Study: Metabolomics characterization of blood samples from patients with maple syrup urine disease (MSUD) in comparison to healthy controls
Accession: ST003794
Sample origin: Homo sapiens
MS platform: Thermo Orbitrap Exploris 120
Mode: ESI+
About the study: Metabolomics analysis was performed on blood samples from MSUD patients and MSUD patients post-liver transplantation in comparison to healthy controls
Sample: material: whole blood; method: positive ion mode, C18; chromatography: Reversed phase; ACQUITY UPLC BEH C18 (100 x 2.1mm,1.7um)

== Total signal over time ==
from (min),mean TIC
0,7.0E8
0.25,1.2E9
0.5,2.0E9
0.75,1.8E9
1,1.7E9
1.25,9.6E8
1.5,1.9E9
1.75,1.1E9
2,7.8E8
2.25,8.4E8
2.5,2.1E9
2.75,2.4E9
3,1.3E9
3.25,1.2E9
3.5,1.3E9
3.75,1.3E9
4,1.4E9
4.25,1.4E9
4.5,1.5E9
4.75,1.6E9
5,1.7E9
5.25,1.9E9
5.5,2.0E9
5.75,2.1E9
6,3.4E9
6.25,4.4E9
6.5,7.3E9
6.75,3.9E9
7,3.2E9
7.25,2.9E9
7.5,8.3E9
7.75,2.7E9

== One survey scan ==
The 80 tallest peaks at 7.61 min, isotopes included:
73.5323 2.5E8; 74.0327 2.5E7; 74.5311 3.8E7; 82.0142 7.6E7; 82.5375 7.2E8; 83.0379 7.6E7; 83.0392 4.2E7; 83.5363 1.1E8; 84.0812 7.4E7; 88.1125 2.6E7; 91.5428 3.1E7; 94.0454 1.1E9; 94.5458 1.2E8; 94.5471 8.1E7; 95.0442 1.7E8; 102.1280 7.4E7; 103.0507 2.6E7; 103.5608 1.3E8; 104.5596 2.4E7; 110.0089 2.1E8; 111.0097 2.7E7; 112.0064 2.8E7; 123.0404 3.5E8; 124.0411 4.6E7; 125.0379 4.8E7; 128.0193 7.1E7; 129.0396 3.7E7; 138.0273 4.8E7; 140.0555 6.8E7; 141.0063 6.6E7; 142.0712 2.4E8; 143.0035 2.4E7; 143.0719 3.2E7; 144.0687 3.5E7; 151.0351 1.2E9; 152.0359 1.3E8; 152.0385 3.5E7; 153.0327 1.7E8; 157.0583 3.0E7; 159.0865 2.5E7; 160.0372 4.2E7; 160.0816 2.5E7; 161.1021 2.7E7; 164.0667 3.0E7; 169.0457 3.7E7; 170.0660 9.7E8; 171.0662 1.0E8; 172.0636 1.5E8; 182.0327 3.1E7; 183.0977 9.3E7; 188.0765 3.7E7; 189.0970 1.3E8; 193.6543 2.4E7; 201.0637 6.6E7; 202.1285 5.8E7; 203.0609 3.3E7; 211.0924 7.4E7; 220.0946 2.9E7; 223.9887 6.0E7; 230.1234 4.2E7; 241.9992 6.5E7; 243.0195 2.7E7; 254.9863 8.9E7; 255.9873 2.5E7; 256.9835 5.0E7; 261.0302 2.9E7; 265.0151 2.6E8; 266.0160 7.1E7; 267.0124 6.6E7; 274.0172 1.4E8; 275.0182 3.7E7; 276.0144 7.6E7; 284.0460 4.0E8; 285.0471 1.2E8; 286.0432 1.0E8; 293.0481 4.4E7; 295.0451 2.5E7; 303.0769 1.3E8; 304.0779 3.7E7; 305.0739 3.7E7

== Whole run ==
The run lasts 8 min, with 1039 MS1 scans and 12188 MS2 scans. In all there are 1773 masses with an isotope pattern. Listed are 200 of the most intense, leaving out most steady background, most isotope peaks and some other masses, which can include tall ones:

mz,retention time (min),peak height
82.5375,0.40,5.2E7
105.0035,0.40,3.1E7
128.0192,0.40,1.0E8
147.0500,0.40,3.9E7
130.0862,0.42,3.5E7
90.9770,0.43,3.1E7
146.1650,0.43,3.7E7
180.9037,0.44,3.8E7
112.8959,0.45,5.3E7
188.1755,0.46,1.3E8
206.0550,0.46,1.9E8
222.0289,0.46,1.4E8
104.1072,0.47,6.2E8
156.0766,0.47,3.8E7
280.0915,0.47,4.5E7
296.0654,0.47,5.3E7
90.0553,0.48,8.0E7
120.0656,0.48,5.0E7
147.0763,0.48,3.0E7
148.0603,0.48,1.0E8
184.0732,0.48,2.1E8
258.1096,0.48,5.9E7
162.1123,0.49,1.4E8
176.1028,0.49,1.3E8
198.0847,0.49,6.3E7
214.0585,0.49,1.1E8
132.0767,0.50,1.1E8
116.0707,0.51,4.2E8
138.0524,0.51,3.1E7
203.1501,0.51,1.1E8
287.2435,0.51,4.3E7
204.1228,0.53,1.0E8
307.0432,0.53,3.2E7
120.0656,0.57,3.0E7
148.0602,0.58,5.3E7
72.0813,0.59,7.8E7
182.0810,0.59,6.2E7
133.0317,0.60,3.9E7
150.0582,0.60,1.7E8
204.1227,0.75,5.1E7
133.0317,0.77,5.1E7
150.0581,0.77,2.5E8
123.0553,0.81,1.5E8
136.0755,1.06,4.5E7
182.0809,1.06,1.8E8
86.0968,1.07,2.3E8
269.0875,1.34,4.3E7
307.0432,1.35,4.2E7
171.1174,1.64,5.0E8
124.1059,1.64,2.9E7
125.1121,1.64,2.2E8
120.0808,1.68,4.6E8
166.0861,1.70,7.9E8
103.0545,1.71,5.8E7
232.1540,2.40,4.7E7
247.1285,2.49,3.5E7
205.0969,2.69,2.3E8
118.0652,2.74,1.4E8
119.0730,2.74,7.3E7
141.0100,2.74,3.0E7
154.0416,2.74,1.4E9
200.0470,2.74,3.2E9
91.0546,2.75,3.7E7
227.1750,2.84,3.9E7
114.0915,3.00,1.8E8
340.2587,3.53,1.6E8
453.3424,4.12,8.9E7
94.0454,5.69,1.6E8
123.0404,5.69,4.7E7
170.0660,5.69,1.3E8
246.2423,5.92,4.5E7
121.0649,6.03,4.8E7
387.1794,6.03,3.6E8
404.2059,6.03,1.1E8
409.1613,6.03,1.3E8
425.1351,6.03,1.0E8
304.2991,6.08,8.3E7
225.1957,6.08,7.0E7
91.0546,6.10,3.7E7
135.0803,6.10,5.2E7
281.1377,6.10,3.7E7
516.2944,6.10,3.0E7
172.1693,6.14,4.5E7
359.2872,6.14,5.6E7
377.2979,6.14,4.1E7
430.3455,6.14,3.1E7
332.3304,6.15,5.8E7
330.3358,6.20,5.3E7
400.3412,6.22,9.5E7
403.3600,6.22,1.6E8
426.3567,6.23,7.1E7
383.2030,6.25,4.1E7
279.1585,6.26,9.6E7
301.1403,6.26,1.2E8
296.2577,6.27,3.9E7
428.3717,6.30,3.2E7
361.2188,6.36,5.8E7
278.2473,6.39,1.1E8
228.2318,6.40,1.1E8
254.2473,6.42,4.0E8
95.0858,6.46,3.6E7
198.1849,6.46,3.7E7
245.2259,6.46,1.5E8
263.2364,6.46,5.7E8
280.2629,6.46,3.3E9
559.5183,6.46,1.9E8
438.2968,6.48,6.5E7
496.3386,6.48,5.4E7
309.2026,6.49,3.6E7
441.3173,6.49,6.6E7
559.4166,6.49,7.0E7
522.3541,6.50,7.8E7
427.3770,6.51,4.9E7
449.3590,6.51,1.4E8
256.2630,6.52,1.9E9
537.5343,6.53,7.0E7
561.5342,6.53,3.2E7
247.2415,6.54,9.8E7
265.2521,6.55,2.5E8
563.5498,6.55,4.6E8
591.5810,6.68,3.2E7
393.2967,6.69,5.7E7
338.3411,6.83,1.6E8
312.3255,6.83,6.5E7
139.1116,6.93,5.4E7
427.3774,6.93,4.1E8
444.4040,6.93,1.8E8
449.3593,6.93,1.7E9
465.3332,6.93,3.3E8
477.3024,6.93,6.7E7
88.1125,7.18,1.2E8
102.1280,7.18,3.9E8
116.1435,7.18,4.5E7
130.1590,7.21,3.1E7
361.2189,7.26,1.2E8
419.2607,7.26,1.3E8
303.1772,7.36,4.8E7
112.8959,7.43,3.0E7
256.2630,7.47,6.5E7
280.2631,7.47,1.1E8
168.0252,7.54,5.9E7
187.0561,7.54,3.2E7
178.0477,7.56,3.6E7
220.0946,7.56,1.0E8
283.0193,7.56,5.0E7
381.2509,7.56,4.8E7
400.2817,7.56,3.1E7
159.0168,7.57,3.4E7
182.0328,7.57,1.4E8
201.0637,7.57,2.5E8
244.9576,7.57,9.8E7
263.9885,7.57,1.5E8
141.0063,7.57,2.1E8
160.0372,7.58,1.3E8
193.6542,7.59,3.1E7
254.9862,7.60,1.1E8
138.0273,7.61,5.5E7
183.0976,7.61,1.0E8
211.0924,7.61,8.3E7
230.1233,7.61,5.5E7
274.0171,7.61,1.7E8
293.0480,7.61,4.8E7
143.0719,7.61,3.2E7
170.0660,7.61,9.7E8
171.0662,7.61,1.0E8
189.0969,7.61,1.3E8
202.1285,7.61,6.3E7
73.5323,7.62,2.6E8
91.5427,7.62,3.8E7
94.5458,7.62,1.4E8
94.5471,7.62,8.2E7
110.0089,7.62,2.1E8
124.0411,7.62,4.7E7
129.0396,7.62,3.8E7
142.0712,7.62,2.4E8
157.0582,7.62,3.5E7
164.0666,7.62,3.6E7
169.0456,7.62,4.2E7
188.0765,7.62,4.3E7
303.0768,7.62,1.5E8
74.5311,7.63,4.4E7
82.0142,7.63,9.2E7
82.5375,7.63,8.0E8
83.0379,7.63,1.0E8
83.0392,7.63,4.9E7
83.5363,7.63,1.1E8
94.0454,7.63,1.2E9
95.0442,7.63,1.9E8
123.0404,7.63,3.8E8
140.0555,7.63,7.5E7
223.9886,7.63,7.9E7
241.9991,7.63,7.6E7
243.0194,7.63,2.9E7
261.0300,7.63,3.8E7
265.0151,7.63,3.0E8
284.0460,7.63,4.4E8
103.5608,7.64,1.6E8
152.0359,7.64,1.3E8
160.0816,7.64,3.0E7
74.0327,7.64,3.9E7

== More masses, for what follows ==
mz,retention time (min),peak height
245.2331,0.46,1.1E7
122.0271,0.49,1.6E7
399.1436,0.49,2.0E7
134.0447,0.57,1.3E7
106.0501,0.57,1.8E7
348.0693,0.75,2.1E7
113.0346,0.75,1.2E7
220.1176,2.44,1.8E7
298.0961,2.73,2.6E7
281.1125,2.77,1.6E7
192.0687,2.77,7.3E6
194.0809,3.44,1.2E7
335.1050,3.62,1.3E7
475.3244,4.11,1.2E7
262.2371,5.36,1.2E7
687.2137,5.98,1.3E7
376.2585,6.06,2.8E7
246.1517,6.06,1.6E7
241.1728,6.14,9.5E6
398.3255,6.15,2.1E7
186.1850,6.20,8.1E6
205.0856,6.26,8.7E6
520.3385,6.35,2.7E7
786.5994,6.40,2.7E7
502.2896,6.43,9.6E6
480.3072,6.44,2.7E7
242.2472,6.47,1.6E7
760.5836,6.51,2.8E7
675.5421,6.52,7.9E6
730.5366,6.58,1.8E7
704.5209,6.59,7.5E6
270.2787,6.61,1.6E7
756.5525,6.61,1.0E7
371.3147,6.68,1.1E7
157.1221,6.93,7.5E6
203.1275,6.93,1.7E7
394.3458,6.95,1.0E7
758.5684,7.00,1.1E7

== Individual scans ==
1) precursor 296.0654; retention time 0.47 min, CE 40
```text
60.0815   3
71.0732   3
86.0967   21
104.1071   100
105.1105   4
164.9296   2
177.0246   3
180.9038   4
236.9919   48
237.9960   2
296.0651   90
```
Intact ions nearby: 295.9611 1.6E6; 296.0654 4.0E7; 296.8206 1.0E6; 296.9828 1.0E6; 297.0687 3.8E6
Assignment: Best structure, with high confidence: Glycero-3-phosphocholine, C[N+](C)(C)CCOP(=O)([O-])OCC(O)CO (C8H20NO6P, [M+K]+). Class: Glycerophospholipids.
Chance of each structure for C8H20NO6P [M+K]+: Glycero-3-phosphocholine, C[N+](C)(C)CCOP(=O)([O-])OCC(O)CO: 95%; something else: 5%
Peaks: 86.0967: C5H12N+; 104.1071: C5H14NO+ choline; 236.9919: C5H11KO6P+ (piece *CCOP(=O)([O-])OCC(O)CO); 296.0651: C8H20KNO6P+ (precursor)

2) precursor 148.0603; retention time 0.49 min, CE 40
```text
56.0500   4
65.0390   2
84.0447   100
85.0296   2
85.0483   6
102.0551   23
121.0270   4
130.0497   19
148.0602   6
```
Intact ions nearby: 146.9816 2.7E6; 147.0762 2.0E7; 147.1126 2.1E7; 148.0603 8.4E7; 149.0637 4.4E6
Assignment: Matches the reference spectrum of glutamic acid. Formula C5H9NO4, ion [M+H]+, structure NC(CCC(=O)O)C(=O)O. Regioisomers cannot be ruled out by MS2. Compound class: Organic acids and derivatives > Carboxylic acids and derivatives.
Peaks: 56.0500: C3H6N+ (C2H4O4 lost); 84.0447: C4H6NO+ (CH2O2 + H2O lost); 102.0551: C4H8NO2+ (CH2O2 lost); 130.0497: C5H8NO3+ (H2O lost); 148.0602: C5H10NO4+ (precursor)

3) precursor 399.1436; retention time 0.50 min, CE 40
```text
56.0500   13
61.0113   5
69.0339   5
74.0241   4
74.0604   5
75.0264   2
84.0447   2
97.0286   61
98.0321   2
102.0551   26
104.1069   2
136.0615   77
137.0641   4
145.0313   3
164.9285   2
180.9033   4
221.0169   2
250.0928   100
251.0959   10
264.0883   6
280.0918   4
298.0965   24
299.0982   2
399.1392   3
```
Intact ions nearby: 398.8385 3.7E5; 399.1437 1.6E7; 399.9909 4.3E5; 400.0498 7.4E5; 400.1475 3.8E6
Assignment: C15H23N6O5S, seen as [M]+. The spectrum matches S-adenosyl-L-methionine, n1(C2OC(C[S+](C)CCC(N)C(=O)O)C(O)C2O)cnc2c(N)ncnc21 (MSI level 2). A positional isomer or stereoisomer could give the same spectrum. Class: Nucleosides, nucleotides, and analogues > 5-deoxyribonucleosides.
Peaks: 56.0500: C3H6N+; 61.0113: C2H5S+; 69.0339: C4H5O+; 74.0241: C2H4NO2+; 74.0604: C3H8NO+; 75.0264: C3H7S+; 84.0447: C4H6NO+; 97.0286: C5H5O2+; 102.0551: C4H8NO2+ (piece *CCC(N)C(=O)O); 145.0313: C6H9O2S+; 250.0928: C10H12N5O3+ (piece *CC1OC(n2cnc3c(N)ncnc32)C(O)C1O); 264.0883: C14H10N5O+; 298.0965: C11H16N5O3S+ (C4H7NO2 lost)

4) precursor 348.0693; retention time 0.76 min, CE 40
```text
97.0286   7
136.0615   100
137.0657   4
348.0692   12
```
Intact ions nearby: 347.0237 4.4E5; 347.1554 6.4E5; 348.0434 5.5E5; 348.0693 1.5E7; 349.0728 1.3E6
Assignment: [M+H]+ of C10H14N5O7P, probably adenosine 5'-monophosphate, Nc1ncnc2c1ncn2C1OC(COP(=O)(O)O)C(O)C1O. Class: Purine nucleotides.
Chance of each structure for C10H14N5O7P [M+H]+: adenosine 5'-monophosphate, Nc1ncnc2c1ncn2C1OC(COP(=O)(O)O)C(O)C1O: 79%; 2'-Adenylic acid, Nc1ncnc2c1ncn2C1OC(CO)C(O)C1OP(=O)(O)O: 5%; 3'-AMP, Nc1ncnc2c1ncn2C1OC(CO)C(OP(=O)(O)O)C1O: 4%; 7-(5-O-phosphono-ribofuranosyl)-7H-purin-2-amine, N=c1nc2ncn(C3OC(COP(=O)(O)O)C(O)C3O)c2c[nH]1: 3%; something else: 9%
Peaks: 97.0286: C5H5O2+; 348.0692: C10H15N5O7P+ (precursor)

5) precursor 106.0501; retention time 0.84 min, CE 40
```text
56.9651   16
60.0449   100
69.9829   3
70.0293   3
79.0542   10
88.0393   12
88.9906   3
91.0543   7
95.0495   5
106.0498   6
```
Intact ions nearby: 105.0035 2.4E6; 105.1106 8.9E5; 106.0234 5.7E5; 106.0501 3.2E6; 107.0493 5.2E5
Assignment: [M+H]+ of C3H7NO3, probably SERINE, NC(CO)C(=O)O. Class: Carboxylic acids and derivatives.
Chance of each structure for C3H7NO3 [M+H]+: SERINE, NC(CO)C(=O)O: 87%; something else: 13%
Peaks: 60.0449: C2H6NO+ (CH2O2 lost); 88.0393: C3H6NO2+ (H2O lost); 106.0498: C3H8NO3+ (precursor)

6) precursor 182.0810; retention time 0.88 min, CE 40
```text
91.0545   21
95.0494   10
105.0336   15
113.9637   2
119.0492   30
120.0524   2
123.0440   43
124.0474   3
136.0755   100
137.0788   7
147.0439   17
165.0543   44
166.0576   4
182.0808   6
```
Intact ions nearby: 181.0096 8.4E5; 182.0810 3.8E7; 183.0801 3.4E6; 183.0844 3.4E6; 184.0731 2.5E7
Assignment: C9H11NO3, seen as [M+H]+. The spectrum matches Tyrosine, c1cc(CC(N)C(=O)O)ccc1O (MSI level 2). (Organic acids and derivatives / Carboxylic acids and derivatives).
Peaks: 91.0545: C7H7+ (C2H5NO3 lost); 95.0494: C6H7O+ (C3H5NO2 lost); 119.0492: C8H7O+ (CH5NO2 lost); 123.0440: C7H7O2+ (C2H5NO lost); 136.0755: C8H10NO+ (CH2O2 lost); 147.0439: C9H7O2+ (H2O + NH3 lost); 165.0543: C9H9O3+ (NH3 lost); 182.0808: C9H12NO3+ (precursor)

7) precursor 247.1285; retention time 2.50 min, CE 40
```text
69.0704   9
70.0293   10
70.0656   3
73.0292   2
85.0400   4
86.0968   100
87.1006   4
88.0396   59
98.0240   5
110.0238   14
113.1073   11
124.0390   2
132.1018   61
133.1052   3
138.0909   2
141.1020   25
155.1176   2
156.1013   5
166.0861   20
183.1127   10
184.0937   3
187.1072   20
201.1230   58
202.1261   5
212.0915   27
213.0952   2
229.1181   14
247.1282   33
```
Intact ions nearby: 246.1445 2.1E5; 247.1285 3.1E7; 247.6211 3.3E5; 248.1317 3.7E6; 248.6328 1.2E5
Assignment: [M+H]+ of aspartylleucine (C10H18N2O5); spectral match. CC(C)CC(NC(=O)C(N)CC(=O)O)C(=O)O A positional isomer or stereoisomer could give the same spectrum. Compound class: Organic acids and derivatives > Carboxylic acids and derivatives.
Peaks: 69.0704: C5H9+ (C5H10N2O5 lost); 70.0293: C3H4NO+ (C7H15NO4 lost); 70.0656: C4H8N+ (C6H11NO5 lost); 85.0400: C3H5N2O+ (C7H14O4 lost); 86.0968: C5H12N+ (C5H7NO5 lost); 88.0396: C3H6NO2+ (C7H13NO3 lost); 98.0240: C4H4NO2+ (C6H15NO3 lost); 110.0238: C5H4NO2+; 113.1073: C6H13N2+ (C4H6O5 lost); 124.0390: C6H6NO2+; 132.1018: C6H14NO2+ (C4H5NO3 lost); 141.1020: C7H13N2O+ (C3H6O4 lost); 155.1176: C8H15N2O+ (C2H4O4 lost); 156.1013: C8H14NO2+ (C2H5NO3 lost); 166.0861: C9H12NO2+; 183.1127: C9H15N2O2+ (CH2O2 + H2O lost); 187.1072: C8H15N2O3+ (C2H4O2 lost); 201.1230: C9H17N2O3+ (CH2O2 lost); 212.0915: C10H14NO4+ (H2O + NH3 lost); 229.1181: C10H17N2O4+ (H2O lost); 247.1282: C10H19N2O5+ (precursor)

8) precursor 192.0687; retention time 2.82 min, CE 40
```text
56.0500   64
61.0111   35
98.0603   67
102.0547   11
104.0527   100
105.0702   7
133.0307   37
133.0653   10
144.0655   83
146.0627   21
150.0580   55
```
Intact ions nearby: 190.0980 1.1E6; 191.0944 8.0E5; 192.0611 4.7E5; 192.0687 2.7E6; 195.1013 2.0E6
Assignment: [M+H]+, C7H13NO3S, CSCCC(NC(C)=O)C(=O)O, N-acetyl-dl-methionine [level 2] Could also be CCCC(=O)NC(CS)C(=O)O. Compound class: Organic acids and derivatives / Carboxylic acids and derivatives.
Peaks: 56.0500: C3H6N+ (C4H8O3S lost); 61.0111: C2H5S+ (C5H9NO3 lost); 98.0603: C5H8NO+ (C2H6O2S lost); 102.0547: C4H8NO2+ (C3H6OS lost); 104.0527: C4H10NS+ (C3H4O3 lost); 144.0655: C6H10NO3+ (CH4S lost); 146.0627: C6H12NOS+ (CH2O2 lost); 150.0580: C5H12NO2S+ (C2H2O lost)

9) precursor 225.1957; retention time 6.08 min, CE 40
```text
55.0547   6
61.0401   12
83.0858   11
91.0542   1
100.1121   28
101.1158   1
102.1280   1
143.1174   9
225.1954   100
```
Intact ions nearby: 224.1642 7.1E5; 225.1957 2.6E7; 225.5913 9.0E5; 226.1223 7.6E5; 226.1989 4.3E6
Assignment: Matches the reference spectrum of Dicyclohexylurea. Formula C13H24N2O, ion [M+H]+, structure O=C(NC1CCCCC1)NC1CCCCC1. (Organic carbonic acids and derivatives).
Peaks: 55.0547: C4H7+ (C9H18N2O lost); 83.0858: C6H11+ (piece *C1CCCCC1); 100.1121: C6H14N+ (piece *NC1CCCCC1); 143.1174: C7H15N2O+ (piece *NC(=O)NC1CCCCC1); 225.1954: C13H25N2O+ (precursor)

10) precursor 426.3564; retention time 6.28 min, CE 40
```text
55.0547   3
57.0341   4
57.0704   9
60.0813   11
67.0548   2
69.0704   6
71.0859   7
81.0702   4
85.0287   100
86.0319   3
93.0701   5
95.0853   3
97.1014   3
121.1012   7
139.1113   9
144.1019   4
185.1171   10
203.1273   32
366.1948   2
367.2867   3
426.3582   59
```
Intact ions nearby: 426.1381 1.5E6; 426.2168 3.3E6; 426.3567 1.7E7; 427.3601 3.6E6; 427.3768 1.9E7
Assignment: Lipid: CAR 18:1 (C25H47NO4, [M+H]+).
Peaks: 57.0704: C4H9+; 60.0813: C3H10N+; 69.0704: C5H9+; 71.0859: C5H11+; 81.0702: C6H9+; 85.0287: C4H5O2+; 93.0701: C7H9+; 121.1012: C9H13+; 139.1113: C9H15O+; 185.1171: C10H17O3+; 203.1273: C10H19O4+; 426.3582: C25H48NO4+ (precursor)

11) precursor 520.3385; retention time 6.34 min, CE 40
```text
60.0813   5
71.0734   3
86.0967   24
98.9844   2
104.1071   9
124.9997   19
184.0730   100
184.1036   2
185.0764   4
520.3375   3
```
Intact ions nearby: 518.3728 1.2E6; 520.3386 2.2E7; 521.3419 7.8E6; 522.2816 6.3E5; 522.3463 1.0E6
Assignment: lysophosphatidylcholine; LPC 18:2; C26H50NO7P; [M+H]+. The chain is known only by its carbons and double bonds.
Peaks: 60.0813: C3H10N+; 86.0967: C5H12N+; 104.1071: C5H14NO+; 124.9997: C2H6O4P+; 184.0730: C5H15NO4P+; 520.3375: C26H51NO7P+ (precursor)

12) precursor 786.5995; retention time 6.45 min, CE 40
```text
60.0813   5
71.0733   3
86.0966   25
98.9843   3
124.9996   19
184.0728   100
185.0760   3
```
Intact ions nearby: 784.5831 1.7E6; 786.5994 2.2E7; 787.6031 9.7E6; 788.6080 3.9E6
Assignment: [M+H]+ of PC 36:2, C44H84NO8P (rule-based lipid annotation).
Peaks: 60.0813: C3H10N+; 86.0966: C5H12N+; 124.9996: C2H6O4P+; 184.0728: C5H15NO4P+

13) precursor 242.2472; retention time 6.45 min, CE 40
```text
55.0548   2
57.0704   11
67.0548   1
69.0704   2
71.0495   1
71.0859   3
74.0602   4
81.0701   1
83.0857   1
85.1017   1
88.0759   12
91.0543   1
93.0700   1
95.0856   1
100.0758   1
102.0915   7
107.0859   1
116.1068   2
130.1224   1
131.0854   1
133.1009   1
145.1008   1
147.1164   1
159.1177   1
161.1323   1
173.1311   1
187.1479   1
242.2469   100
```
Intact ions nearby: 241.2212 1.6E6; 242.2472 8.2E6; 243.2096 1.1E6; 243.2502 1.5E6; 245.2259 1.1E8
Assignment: [M+H]+ of C15H31NO; a weak lead is Pentadecanamide, CCCCCCCCCCCCCCC(N)=O or something close to it. Class: Fatty Acyls.
Chance of each structure for C15H31NO [M+H]+: Pentadecanamide, CCCCCCCCCCCCCCC(N)=O: 29%; something else: 71%
Peaks: 55.0548: C4H7+ (C11H25NO lost); 57.0704: C4H9+ (C11H23NO lost); 67.0548: C5H7+; 69.0704: C5H9+ (C10H23NO lost); 71.0495: C4H7O+ (C11H25N lost); 71.0859: C5H11+ (C10H21NO lost); 74.0602: C3H8NO+ (C12H24 lost); 81.0701: C6H9+; 83.0857: C6H11+ (C9H21NO lost); 85.1017: C6H13+ (C9H19NO lost); 88.0759: C4H10NO+ (C11H22 lost); 93.0700: C7H9+; 95.0856: C7H11+; 100.0758: C5H10NO+ (C10H22 lost); 102.0915: C5H12NO+ (C10H20 lost); 107.0859: C8H11+; 116.1068: C6H14NO+ (C9H18 lost); 130.1224: C7H16NO+ (C8H16 lost); 242.2469: C15H32NO+ (precursor)

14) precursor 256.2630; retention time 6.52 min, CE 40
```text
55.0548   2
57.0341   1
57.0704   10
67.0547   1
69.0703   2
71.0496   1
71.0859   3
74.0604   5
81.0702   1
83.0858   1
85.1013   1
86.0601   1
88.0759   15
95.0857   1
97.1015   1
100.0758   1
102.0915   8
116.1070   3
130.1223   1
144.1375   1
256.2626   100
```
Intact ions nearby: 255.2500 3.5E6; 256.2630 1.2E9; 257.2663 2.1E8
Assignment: [M+H]+, C16H33NO, CCCCCCCCCCCCCCCC(N)=O, Palmitamide [level 2] Lipid shorthand: FA 16:0 amide. Branching and double-bond position are not determined by this spectrum. (Lipids and lipid-like molecules / Fatty Acyls).
Peaks: 55.0548: C4H7+; 57.0704: C4H9+ (C12H25NO lost); 67.0547: C5H7+; 69.0703: C5H9+ (C11H25NO lost); 71.0496: C4H7O+ (C12H27N lost); 71.0859: C5H11+ (C11H23NO lost); 74.0604: C3H8NO+ (C13H26 lost); 81.0702: C6H9+; 83.0858: C6H11+ (C10H23NO lost); 85.1013: C6H13+ (C10H21NO lost); 86.0601: C4H8NO+ (C12H26 lost); 88.0759: C4H10NO+ (C12H24 lost); 95.0857: C7H11+; 97.1015: C7H13+ (C9H21NO lost); 100.0758: C5H10NO+ (C11H24 lost); 102.0915: C5H12NO+ (C11H22 lost); 116.1070: C6H14NO+ (C10H20 lost); 130.1223: C7H16NO+ (C9H18 lost); 256.2626: C16H34NO+ (precursor)

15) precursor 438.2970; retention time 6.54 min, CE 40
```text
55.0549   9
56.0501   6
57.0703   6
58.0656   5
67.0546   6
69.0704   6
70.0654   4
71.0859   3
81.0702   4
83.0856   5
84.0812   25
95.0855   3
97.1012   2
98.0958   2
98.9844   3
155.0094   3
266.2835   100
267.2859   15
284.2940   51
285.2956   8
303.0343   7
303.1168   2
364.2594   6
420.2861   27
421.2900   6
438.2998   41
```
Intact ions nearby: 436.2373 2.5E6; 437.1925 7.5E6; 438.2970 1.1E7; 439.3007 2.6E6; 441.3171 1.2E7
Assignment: Level 3: C21H44NO6P | [M+H]+ | LPE O-16:1 or isomer. The chain is known only by its carbons and double bonds. Compound class: ether lysophosphatidylethanolamine.
Peaks: 81.0702: C6H9+; 83.0856: C6H11+; 84.0812: C5H10N+; 95.0855: C7H11+; 97.1012: C7H13+; 98.0958: C6H12N+; 98.9844: H4O4P+; 266.2835: C18H36N+ (C3H9O6P lost); 284.2940: C18H38NO+ (C3H7O5P lost); 438.2998: C21H45NO6P+ (precursor)

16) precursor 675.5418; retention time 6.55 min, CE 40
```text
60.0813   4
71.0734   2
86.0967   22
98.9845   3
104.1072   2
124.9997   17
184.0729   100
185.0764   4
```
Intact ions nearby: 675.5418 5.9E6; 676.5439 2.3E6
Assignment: Fragments are those of a sphingomyelin. Mass fits SM 32:1;O2, C37H75N2O6P, as [M+H]+. Sum composition; the individual chains are not resolved.
Peaks: 60.0813: C3H10N+; 86.0967: C5H12N+; 124.9997: C2H6O4P+; 184.0729: C5H15NO4P+

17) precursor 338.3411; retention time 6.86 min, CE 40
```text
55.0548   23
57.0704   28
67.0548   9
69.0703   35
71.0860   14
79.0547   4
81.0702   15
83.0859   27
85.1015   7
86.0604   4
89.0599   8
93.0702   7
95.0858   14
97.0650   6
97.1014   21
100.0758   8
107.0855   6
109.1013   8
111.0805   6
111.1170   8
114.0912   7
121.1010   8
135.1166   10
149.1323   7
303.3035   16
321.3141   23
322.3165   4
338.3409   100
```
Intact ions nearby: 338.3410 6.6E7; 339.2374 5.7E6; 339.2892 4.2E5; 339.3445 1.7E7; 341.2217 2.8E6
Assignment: C22H43NO, seen as [M+H]+: FA 22:1 amide. Belongs to fatty acid amide.
Peaks: 55.0548: C4H7+; 57.0704: C4H9+; 67.0548: C5H7+; 69.0703: C5H9+; 71.0860: C5H11+; 79.0547: C6H7+; 81.0702: C6H9+; 83.0859: C6H11+; 85.1015: C6H13+; 86.0604: C4H8NO+; 93.0702: C7H9+; 95.0858: C7H11+; 97.0650: C6H9O+; 97.1014: C7H13+; 100.0758: C5H10NO+; 107.0855: C8H11+; 109.1013: C8H13+; 111.0805: C7H11O+; 111.1170: C8H15+; 114.0912: C6H12NO+; 121.1010: C9H13+; 135.1166: C10H15+; 149.1323: C11H17+; 338.3409: C22H44NO+ (precursor)

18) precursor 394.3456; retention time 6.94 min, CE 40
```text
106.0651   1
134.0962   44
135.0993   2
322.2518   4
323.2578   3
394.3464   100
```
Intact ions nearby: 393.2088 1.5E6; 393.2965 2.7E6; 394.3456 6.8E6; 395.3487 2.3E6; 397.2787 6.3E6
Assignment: [M+H]+ of C28H43N, probably DODPA, CC(C)(C)CC(C)(C)c1ccc(Nc2ccc(C(C)(C)CC(C)(C)C)cc2)cc1. Class: Benzene and substituted derivatives.
Chance of each structure for C28H43N [M+H]+: DODPA, CC(C)(C)CC(C)(C)c1ccc(Nc2ccc(C(C)(C)CC(C)(C)C)cc2)cc1: 70%; CCCCCC(C)(C)c1ccc(Nc2ccc(C(C)(C)CCCCC)cc2)cc1: 12%; CCC(C)(C)C(C)(C)c1ccc(Nc2ccc(C(C)(C)C(C)(C)CC)cc2)cc1: 4%; something else: 14%
Peaks: 134.0962: C9H12N+; 394.3464: C28H44N+ (precursor)

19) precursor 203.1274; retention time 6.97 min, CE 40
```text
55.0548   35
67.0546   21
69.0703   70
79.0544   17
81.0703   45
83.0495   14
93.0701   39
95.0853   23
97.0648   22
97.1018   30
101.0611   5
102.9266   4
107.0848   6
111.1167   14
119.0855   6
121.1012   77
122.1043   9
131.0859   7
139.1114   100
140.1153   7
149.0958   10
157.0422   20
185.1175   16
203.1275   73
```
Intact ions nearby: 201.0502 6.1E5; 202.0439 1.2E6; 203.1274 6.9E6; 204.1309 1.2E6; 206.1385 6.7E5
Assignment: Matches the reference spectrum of Sebacic acid. Formula C10H18O4, ion [M+H]+, structure O=C(O)CCCCCCCCC(=O)O. (Lipids and lipid-like molecules / Fatty Acyls).
Peaks: 55.0548: C4H7+ (C6H12O4 lost); 67.0546: C5H7+ (C5H12O4 lost); 69.0703: C5H9+ (C5H10O4 lost); 79.0544: C6H7+; 81.0703: C6H9+ (C4H10O4 lost); 83.0495: C5H7O+ (C5H12O3 lost); 93.0701: C7H9+; 95.0853: C7H11+ (C3H8O4 lost); 97.0648: C6H9O+ (C4H10O3 lost); 97.1018: C7H13+ (C3H6O4 lost); 107.0848: C8H11+; 111.1167: C8H15+ (C2H4O4 lost); 121.1012: C9H13+; 131.0859: C10H11+; 139.1114: C9H15O+ (CH2O2 + H2O lost); 149.0958: C10H13O+ (3 H2O lost); 203.1275: C10H19O4+ (precursor)

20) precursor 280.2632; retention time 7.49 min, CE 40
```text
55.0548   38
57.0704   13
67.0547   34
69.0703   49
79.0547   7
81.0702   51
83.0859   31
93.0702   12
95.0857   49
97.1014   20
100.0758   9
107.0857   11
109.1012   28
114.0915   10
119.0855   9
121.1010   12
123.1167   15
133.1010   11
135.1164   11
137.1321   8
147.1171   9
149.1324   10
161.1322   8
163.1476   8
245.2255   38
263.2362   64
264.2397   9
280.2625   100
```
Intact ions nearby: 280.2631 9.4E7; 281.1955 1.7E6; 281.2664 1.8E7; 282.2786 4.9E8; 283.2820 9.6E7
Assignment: A weak lead: FA 18:2 amide, C18H33NO, [M+H]+.
Peaks: 55.0548: C4H7+; 57.0704: C4H9+; 67.0547: C5H7+; 69.0703: C5H9+; 79.0547: C6H7+; 81.0702: C6H9+ (C12H25NO lost); 83.0859: C6H11+ (C12H23NO lost); 93.0702: C7H9+ (C11H25NO lost); 95.0857: C7H11+ (C11H23NO lost); 97.1014: C7H13+ (C11H21NO lost); 100.0758: C5H10NO+ (C13H24 lost); 107.0857: C8H11+ (C10H23NO lost); 109.1012: C8H13+ (C10H21NO lost); 114.0915: C6H12NO+ (C12H22 lost); 119.0855: C9H11+; 121.1010: C9H13+ (C9H21NO lost); 123.1167: C9H15+ (C9H19NO lost); 133.1010: C10H13+; 135.1164: C10H15+ (C8H19NO lost); 137.1321: C10H17+ (C8H17NO lost); 147.1171: C11H15+; 149.1324: C11H17+ (C7H17NO lost); 163.1476: C12H19+ (C6H15NO lost); 263.2362: C18H31O+ (NH3 lost); 280.2625: C18H34NO+ (precursor)

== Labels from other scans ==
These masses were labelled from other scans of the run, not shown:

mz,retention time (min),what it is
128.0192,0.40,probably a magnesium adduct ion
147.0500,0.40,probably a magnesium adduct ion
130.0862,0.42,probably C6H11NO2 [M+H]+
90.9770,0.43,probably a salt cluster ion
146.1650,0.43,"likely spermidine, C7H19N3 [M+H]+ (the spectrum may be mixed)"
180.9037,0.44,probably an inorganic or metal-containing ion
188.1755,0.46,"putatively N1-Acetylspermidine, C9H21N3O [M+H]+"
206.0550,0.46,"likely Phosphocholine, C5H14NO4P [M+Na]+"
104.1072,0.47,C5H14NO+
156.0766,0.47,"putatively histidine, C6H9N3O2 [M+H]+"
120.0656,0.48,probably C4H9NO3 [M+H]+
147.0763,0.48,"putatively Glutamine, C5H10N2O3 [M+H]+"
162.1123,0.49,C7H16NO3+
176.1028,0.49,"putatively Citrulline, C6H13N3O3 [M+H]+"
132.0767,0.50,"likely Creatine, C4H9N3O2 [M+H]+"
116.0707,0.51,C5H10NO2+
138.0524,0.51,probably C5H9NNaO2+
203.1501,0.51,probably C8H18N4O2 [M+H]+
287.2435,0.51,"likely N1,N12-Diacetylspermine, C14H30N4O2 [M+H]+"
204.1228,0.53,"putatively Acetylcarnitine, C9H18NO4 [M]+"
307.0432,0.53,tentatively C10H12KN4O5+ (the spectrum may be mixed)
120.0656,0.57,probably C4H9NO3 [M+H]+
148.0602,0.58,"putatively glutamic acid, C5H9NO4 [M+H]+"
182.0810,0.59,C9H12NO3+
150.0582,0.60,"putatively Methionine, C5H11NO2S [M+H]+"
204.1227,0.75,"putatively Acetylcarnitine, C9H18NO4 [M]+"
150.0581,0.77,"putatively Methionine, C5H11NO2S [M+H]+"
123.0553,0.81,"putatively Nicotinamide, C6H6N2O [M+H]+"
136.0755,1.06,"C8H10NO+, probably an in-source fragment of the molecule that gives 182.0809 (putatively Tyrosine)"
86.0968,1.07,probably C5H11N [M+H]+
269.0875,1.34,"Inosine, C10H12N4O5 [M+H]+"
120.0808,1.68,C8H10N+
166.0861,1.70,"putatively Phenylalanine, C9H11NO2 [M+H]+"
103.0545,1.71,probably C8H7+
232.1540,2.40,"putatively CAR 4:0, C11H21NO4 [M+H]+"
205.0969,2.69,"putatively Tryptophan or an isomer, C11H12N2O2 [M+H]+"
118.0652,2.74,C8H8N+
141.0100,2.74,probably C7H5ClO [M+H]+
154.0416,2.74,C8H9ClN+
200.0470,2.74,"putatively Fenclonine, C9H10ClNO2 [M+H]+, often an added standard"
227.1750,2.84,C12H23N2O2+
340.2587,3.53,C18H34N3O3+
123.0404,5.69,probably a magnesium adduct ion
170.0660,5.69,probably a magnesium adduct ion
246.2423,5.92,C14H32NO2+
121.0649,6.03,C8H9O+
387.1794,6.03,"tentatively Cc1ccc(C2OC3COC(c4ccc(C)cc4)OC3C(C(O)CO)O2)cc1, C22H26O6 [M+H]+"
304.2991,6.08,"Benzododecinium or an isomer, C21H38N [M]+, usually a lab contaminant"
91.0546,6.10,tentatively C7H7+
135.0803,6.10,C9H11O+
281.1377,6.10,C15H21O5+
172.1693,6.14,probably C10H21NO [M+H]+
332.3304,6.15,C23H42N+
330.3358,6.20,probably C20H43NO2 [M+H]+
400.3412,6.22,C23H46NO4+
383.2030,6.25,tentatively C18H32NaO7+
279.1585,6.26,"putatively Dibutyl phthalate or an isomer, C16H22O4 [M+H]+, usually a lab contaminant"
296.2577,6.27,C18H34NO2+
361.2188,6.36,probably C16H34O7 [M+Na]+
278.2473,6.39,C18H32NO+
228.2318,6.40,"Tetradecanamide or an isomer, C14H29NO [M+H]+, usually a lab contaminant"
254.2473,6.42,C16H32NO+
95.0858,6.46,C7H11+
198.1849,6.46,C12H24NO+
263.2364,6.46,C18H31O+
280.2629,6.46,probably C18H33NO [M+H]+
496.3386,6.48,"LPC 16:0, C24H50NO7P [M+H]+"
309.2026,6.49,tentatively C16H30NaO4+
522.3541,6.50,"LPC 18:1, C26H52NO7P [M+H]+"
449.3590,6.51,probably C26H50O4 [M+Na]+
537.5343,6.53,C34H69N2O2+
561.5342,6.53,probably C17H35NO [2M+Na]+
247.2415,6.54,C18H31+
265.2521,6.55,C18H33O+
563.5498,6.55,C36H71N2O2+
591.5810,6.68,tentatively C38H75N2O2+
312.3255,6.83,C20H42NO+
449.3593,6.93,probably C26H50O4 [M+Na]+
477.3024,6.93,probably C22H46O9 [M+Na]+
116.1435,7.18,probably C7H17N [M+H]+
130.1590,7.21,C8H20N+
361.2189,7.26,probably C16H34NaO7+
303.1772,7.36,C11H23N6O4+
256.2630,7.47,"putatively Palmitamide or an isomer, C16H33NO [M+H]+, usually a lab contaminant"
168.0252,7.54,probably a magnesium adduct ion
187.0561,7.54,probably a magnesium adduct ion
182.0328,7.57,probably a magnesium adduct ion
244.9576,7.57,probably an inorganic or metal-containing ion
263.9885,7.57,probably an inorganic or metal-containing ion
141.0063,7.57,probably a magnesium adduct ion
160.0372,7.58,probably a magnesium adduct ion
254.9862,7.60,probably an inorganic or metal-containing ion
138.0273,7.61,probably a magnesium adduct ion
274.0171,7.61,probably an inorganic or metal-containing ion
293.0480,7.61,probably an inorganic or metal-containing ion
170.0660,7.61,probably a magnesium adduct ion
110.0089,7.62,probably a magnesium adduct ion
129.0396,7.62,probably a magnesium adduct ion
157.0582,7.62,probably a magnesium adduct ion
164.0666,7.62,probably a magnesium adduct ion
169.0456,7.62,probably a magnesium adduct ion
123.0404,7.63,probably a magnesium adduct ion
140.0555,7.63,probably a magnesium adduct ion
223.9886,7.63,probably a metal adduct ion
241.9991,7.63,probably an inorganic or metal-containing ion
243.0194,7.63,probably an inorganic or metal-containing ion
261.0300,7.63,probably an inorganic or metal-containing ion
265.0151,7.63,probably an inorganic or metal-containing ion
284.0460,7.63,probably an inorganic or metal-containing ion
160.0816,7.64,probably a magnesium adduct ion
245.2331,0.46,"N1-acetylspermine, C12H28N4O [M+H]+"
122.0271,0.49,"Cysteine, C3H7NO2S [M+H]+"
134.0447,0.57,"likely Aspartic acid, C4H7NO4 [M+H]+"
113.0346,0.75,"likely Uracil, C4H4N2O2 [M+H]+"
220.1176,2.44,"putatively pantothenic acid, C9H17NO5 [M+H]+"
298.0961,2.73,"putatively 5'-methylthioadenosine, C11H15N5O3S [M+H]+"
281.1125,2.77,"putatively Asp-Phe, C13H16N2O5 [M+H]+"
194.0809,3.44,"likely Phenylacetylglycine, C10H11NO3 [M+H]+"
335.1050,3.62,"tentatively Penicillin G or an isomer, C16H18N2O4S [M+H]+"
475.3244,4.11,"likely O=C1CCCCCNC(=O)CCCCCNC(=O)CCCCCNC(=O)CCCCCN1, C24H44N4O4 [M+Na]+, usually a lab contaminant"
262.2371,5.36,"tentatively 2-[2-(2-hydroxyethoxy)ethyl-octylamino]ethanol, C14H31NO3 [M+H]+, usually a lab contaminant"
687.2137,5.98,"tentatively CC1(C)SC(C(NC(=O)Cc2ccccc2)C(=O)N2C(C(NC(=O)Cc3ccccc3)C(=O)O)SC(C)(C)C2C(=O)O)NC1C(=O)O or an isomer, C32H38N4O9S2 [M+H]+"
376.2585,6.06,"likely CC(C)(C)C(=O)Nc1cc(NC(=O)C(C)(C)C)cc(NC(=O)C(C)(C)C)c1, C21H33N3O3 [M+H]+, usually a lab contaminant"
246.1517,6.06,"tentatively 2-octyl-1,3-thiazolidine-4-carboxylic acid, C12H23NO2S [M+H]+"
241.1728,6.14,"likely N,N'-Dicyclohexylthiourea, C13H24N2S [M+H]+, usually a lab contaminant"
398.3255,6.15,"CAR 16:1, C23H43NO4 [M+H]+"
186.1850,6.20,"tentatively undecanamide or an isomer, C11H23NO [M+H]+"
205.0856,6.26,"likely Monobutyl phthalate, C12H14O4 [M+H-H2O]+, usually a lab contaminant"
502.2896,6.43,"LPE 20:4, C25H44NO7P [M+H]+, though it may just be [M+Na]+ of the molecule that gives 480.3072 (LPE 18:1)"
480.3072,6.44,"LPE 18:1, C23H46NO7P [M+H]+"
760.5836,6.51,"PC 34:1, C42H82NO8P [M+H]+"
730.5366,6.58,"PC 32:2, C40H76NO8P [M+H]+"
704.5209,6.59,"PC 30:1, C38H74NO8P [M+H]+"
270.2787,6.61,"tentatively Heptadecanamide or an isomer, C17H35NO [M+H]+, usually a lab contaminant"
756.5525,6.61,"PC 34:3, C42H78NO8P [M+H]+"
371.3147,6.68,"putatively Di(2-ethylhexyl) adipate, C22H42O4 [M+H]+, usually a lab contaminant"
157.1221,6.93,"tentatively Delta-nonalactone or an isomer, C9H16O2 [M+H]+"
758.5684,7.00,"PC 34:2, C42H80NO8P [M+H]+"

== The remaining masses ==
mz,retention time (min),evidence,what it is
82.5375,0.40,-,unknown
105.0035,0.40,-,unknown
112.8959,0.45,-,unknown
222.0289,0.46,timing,probably [M+K]+ of the molecule that gives 206.0550 (likely Phosphocholine)
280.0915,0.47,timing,probably [M+Na]+ of the molecule that gives 296.0654 (Glycero-3-phosphocholine)
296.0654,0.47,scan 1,"Glycero-3-phosphocholine, C8H20NO6P [M+K]+"
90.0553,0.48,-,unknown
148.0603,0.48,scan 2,"putatively glutamic acid, C5H9NO4 [M+H]+"
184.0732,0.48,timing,probably [M+H]+ of the molecule that gives 206.0550 (likely Phosphocholine)
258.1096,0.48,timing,probably [M+H]+ of the molecule that gives 296.0654 (Glycero-3-phosphocholine)
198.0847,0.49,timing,probably [M+Na]+ of the molecule that gives 176.1028 (putatively Citrulline)
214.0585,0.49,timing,probably [M+K]+ of the molecule that gives 176.1028 (putatively Citrulline)
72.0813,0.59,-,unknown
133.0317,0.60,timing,probably [M+H-NH3]+ of the molecule that gives 150.0582 (putatively Methionine)
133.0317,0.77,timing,probably [M+H-NH3]+ of the molecule that gives 150.0581 (putatively Methionine)
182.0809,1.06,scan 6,"putatively Tyrosine, C9H11NO3 [M+H]+"
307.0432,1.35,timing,probably [M+K]+ of the molecule that gives 269.0875 (Inosine)
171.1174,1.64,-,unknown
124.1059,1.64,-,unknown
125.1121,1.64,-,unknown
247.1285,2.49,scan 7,"putatively aspartylleucine or an isomer, C10H18N2O5 [M+H]+"
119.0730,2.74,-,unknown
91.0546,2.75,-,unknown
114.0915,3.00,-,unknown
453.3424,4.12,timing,"probably [M+H]+ of the molecule that gives 475.3244 (likely O=C1CCCCCNC(=O)CCCCCNC(=O)CCCCCNC(=O)CCCCCN1), usually a lab contaminant"
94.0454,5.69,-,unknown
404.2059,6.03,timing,probably [M+NH4]+ of the molecule that gives 387.1794 (C22H26O6)
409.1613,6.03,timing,probably [M+Na]+ of the molecule that gives 387.1794 (C22H26O6)
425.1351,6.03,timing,probably [M+K]+ of the molecule that gives 387.1794 (C22H26O6)
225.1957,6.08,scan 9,"putatively Dicyclohexylurea, C13H24N2O [M+H]+, usually a lab contaminant"
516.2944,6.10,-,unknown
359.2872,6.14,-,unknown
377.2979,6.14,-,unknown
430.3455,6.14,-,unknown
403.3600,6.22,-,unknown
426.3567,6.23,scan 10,"CAR 18:1, C25H47NO4 [M+H]+"
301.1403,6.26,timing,"probably [M+Na]+ of the molecule that gives 279.1585 (putatively Dibutyl phthalate or an isomer), usually a lab contaminant"
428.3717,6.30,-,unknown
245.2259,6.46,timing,probably [M+H-H2O]+ of the molecule that gives 263.2364 (C18H30O)
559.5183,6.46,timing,probably [2M+H]+ of the molecule that gives 280.2629 (C18H33NO)
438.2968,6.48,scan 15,"tentatively LPE O-16:1 or an isomer, C21H44NO6P [M+H]+"
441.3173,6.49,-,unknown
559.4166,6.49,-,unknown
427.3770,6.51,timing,probably [M+H]+ of the molecule that gives 449.3590 (C26H50O4)
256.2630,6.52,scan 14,"putatively Palmitamide or an isomer, C16H33NO [M+H]+, usually a lab contaminant"
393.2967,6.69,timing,"probably [M+Na]+ of the molecule that gives 371.3147 (putatively Di(2-ethylhexyl) adipate), usually a lab contaminant"
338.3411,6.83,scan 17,"putatively FA 22:1 amide, C22H43NO [M+H]+, usually a lab contaminant"
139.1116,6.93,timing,probably [M+H-H2O]+ of the molecule that gives 157.1221 (tentatively Delta-nonalactone or an isomer)
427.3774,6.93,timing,probably [M+H]+ of the molecule that gives 449.3593 (C26H50O4)
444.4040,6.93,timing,probably [M+NH4]+ of the molecule that gives 449.3593 (C26H50O4)
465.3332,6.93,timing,probably [M+K]+ of the molecule that gives 449.3593 (C26H50O4)
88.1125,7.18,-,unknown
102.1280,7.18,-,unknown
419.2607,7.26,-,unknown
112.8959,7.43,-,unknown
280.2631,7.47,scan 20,"tentatively FA 18:2 amide, C18H33NO [M+H]+"
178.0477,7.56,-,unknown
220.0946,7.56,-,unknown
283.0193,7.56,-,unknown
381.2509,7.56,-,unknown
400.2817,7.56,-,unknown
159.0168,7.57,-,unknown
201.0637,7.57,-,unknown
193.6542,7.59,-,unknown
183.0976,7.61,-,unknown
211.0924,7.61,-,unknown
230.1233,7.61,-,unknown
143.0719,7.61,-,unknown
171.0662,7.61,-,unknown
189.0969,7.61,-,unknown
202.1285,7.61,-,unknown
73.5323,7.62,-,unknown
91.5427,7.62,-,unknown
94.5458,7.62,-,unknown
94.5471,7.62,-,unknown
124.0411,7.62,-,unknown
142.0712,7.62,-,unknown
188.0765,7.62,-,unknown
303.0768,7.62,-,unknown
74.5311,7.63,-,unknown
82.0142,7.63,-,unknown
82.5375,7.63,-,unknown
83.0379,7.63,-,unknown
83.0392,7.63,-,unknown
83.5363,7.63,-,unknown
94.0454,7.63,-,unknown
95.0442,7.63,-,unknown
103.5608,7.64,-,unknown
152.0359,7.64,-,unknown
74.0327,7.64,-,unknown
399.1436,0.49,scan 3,"putatively S-adenosyl-L-methionine, C15H23N6O5S [M]+"
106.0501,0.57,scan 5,"likely SERINE, C3H7NO3 [M+H]+"
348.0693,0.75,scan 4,"likely adenosine 5'-monophosphate, C10H14N5O7P [M+H]+"
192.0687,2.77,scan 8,"putatively N-acetyl-dl-methionine or an isomer, C7H13NO3S [M+H]+"
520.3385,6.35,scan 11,"LPC 18:2, C26H50NO7P [M+H]+"
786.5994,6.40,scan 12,"PC 36:2, C44H84NO8P [M+H]+"
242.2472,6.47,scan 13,"tentatively Pentadecanamide or an isomer, C15H31NO [M+H]+"
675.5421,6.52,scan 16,"SM 32:1;O2, C37H75N2O6P [M+H]+"
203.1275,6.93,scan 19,"putatively Sebacic acid, C10H18O4 [M+H]+"
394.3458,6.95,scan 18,"likely DODPA, C28H43N [M+H]+, usually a lab contaminant"

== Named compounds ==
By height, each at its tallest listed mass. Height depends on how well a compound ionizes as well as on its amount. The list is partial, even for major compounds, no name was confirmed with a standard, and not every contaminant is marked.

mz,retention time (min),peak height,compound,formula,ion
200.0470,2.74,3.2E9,"putatively Fenclonine, often an added standard",C9H10ClNO2,[M+H]+
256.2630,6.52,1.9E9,"putatively Palmitamide or an isomer, usually a lab contaminant",C16H33NO,[M+H]+
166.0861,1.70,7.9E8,putatively Phenylalanine,C9H11NO2,[M+H]+
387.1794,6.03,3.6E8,tentatively Cc1ccc(C2OC3COC(c4ccc(C)cc4)OC3C(C(O)CO)O2)cc1,C22H26O6,[M+H]+
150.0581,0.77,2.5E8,putatively Methionine,C5H11NO2S,[M+H]+
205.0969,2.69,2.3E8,putatively Tryptophan or an isomer,C11H12N2O2,[M+H]+
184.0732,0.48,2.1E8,likely Phosphocholine,C5H14NO4P,probably [M+H]+
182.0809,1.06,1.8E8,putatively Tyrosine,C9H11NO3,[M+H]+
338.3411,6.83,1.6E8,"putatively FA 22:1 amide, usually a lab contaminant",C22H43NO,[M+H]+
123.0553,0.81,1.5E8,putatively Nicotinamide,C6H6N2O,[M+H]+
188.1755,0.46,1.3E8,putatively N1-Acetylspermidine,C9H21N3O,[M+H]+
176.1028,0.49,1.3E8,putatively Citrulline,C6H13N3O3,[M+H]+
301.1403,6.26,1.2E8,"putatively Dibutyl phthalate or an isomer, usually a lab contaminant",C16H22O4,probably [M+Na]+
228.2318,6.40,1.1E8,"Tetradecanamide or an isomer, usually a lab contaminant",C14H29NO,[M+H]+
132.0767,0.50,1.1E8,likely Creatine,C4H9N3O2,[M+H]+
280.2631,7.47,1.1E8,tentatively FA 18:2 amide,C18H33NO,[M+H]+
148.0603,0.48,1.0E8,putatively glutamic acid,C5H9NO4,[M+H]+
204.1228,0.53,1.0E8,putatively Acetylcarnitine,C9H18NO4,[M]+
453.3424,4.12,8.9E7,"likely O=C1CCCCCNC(=O)CCCCCNC(=O)CCCCCNC(=O)CCCCCN1, usually a lab contaminant",C24H44N4O4,probably [M+H]+
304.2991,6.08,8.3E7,"Benzododecinium or an isomer, usually a lab contaminant",C21H38N,[M]+
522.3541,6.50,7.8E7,LPC 18:1,C26H52NO7P,[M+H]+
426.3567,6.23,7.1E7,CAR 18:1,C25H47NO4,[M+H]+
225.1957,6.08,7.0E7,"putatively Dicyclohexylurea, usually a lab contaminant",C13H24N2O,[M+H]+
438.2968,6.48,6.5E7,tentatively LPE O-16:1 or an isomer,C21H44NO6P,[M+H]+
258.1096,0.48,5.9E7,Glycero-3-phosphocholine,C8H20NO6P,probably [M+H]+
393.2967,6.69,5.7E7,"putatively Di(2-ethylhexyl) adipate, usually a lab contaminant",C22H42O4,probably [M+Na]+
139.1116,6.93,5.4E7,tentatively Delta-nonalactone or an isomer,C9H16O2,probably [M+H-H2O]+
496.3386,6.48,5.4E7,LPC 16:0,C24H50NO7P,[M+H]+
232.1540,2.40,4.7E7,putatively CAR 4:0,C11H21NO4,[M+H]+
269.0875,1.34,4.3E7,Inosine,C10H12N4O5,[M+H]+
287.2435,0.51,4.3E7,"likely N1,N12-Diacetylspermine",C14H30N4O2,[M+H]+
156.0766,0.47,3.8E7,putatively histidine,C6H9N3O2,[M+H]+
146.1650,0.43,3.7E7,likely spermidine (the spectrum may be mixed),C7H19N3,[M+H]+
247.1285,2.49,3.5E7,putatively aspartylleucine or an isomer,C10H18N2O5,[M+H]+
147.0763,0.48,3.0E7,putatively Glutamine,C5H10N2O3,[M+H]+
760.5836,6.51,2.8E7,PC 34:1,C42H82NO8P,[M+H]+
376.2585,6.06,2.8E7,"likely CC(C)(C)C(=O)Nc1cc(NC(=O)C(C)(C)C)cc(NC(=O)C(C)(C)C)c1, usually a lab contaminant",C21H33N3O3,[M+H]+
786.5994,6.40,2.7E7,PC 36:2,C44H84NO8P,[M+H]+
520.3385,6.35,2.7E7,LPC 18:2,C26H50NO7P,[M+H]+
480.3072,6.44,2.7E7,LPE 18:1,C23H46NO7P,[M+H]+
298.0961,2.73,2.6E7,putatively 5'-methylthioadenosine,C11H15N5O3S,[M+H]+
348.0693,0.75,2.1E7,likely adenosine 5'-monophosphate,C10H14N5O7P,[M+H]+
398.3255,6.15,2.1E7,CAR 16:1,C23H43NO4,[M+H]+
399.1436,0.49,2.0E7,putatively S-adenosyl-L-methionine,C15H23N6O5S,[M]+
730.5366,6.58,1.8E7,PC 32:2,C40H76NO8P,[M+H]+
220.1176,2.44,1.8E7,putatively pantothenic acid,C9H17NO5,[M+H]+
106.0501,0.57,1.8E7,likely SERINE,C3H7NO3,[M+H]+
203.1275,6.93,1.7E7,putatively Sebacic acid,C10H18O4,[M+H]+
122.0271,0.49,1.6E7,Cysteine,C3H7NO2S,[M+H]+
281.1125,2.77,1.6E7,putatively Asp-Phe,C13H16N2O5,[M+H]+
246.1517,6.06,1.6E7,"tentatively 2-octyl-1,3-thiazolidine-4-carboxylic acid",C12H23NO2S,[M+H]+
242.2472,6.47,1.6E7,tentatively Pentadecanamide or an isomer,C15H31NO,[M+H]+
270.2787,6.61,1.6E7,"tentatively Heptadecanamide or an isomer, usually a lab contaminant",C17H35NO,[M+H]+
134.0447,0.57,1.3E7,likely Aspartic acid,C4H7NO4,[M+H]+
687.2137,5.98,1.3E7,tentatively CC1(C)SC(C(NC(=O)Cc2ccccc2)C(=O)N2C(C(NC(=O)Cc3ccccc3)C(=O)O)SC(C)(C)C2C(=O)O)NC1C(=O)O or an isomer,C32H38N4O9S2,[M+H]+
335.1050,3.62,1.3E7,tentatively Penicillin G or an isomer,C16H18N2O4S,[M+H]+
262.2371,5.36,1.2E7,"tentatively 2-[2-(2-hydroxyethoxy)ethyl-octylamino]ethanol, usually a lab contaminant",C14H31NO3,[M+H]+
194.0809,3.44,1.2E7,likely Phenylacetylglycine,C10H11NO3,[M+H]+
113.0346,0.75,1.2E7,likely Uracil,C4H4N2O2,[M+H]+
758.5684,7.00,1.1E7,PC 34:2,C42H80NO8P,[M+H]+
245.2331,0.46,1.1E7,N1-acetylspermine,C12H28N4O,[M+H]+
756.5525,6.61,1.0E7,PC 34:3,C42H78NO8P,[M+H]+
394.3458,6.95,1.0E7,"likely DODPA, usually a lab contaminant",C28H43N,[M+H]+
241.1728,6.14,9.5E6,"likely N,N'-Dicyclohexylthiourea, usually a lab contaminant",C13H24N2S,[M+H]+
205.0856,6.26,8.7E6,"likely Monobutyl phthalate, usually a lab contaminant",C12H14O4,[M+H-H2O]+
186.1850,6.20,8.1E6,tentatively undecanamide or an isomer,C11H23NO,[M+H]+
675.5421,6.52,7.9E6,SM 32:1;O2,C37H75N2O6P,[M+H]+
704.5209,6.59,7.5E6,PC 30:1,C38H74NO8P,[M+H]+
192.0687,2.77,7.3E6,putatively N-acetyl-dl-methionine or an isomer,C7H13NO3S,[M+H]+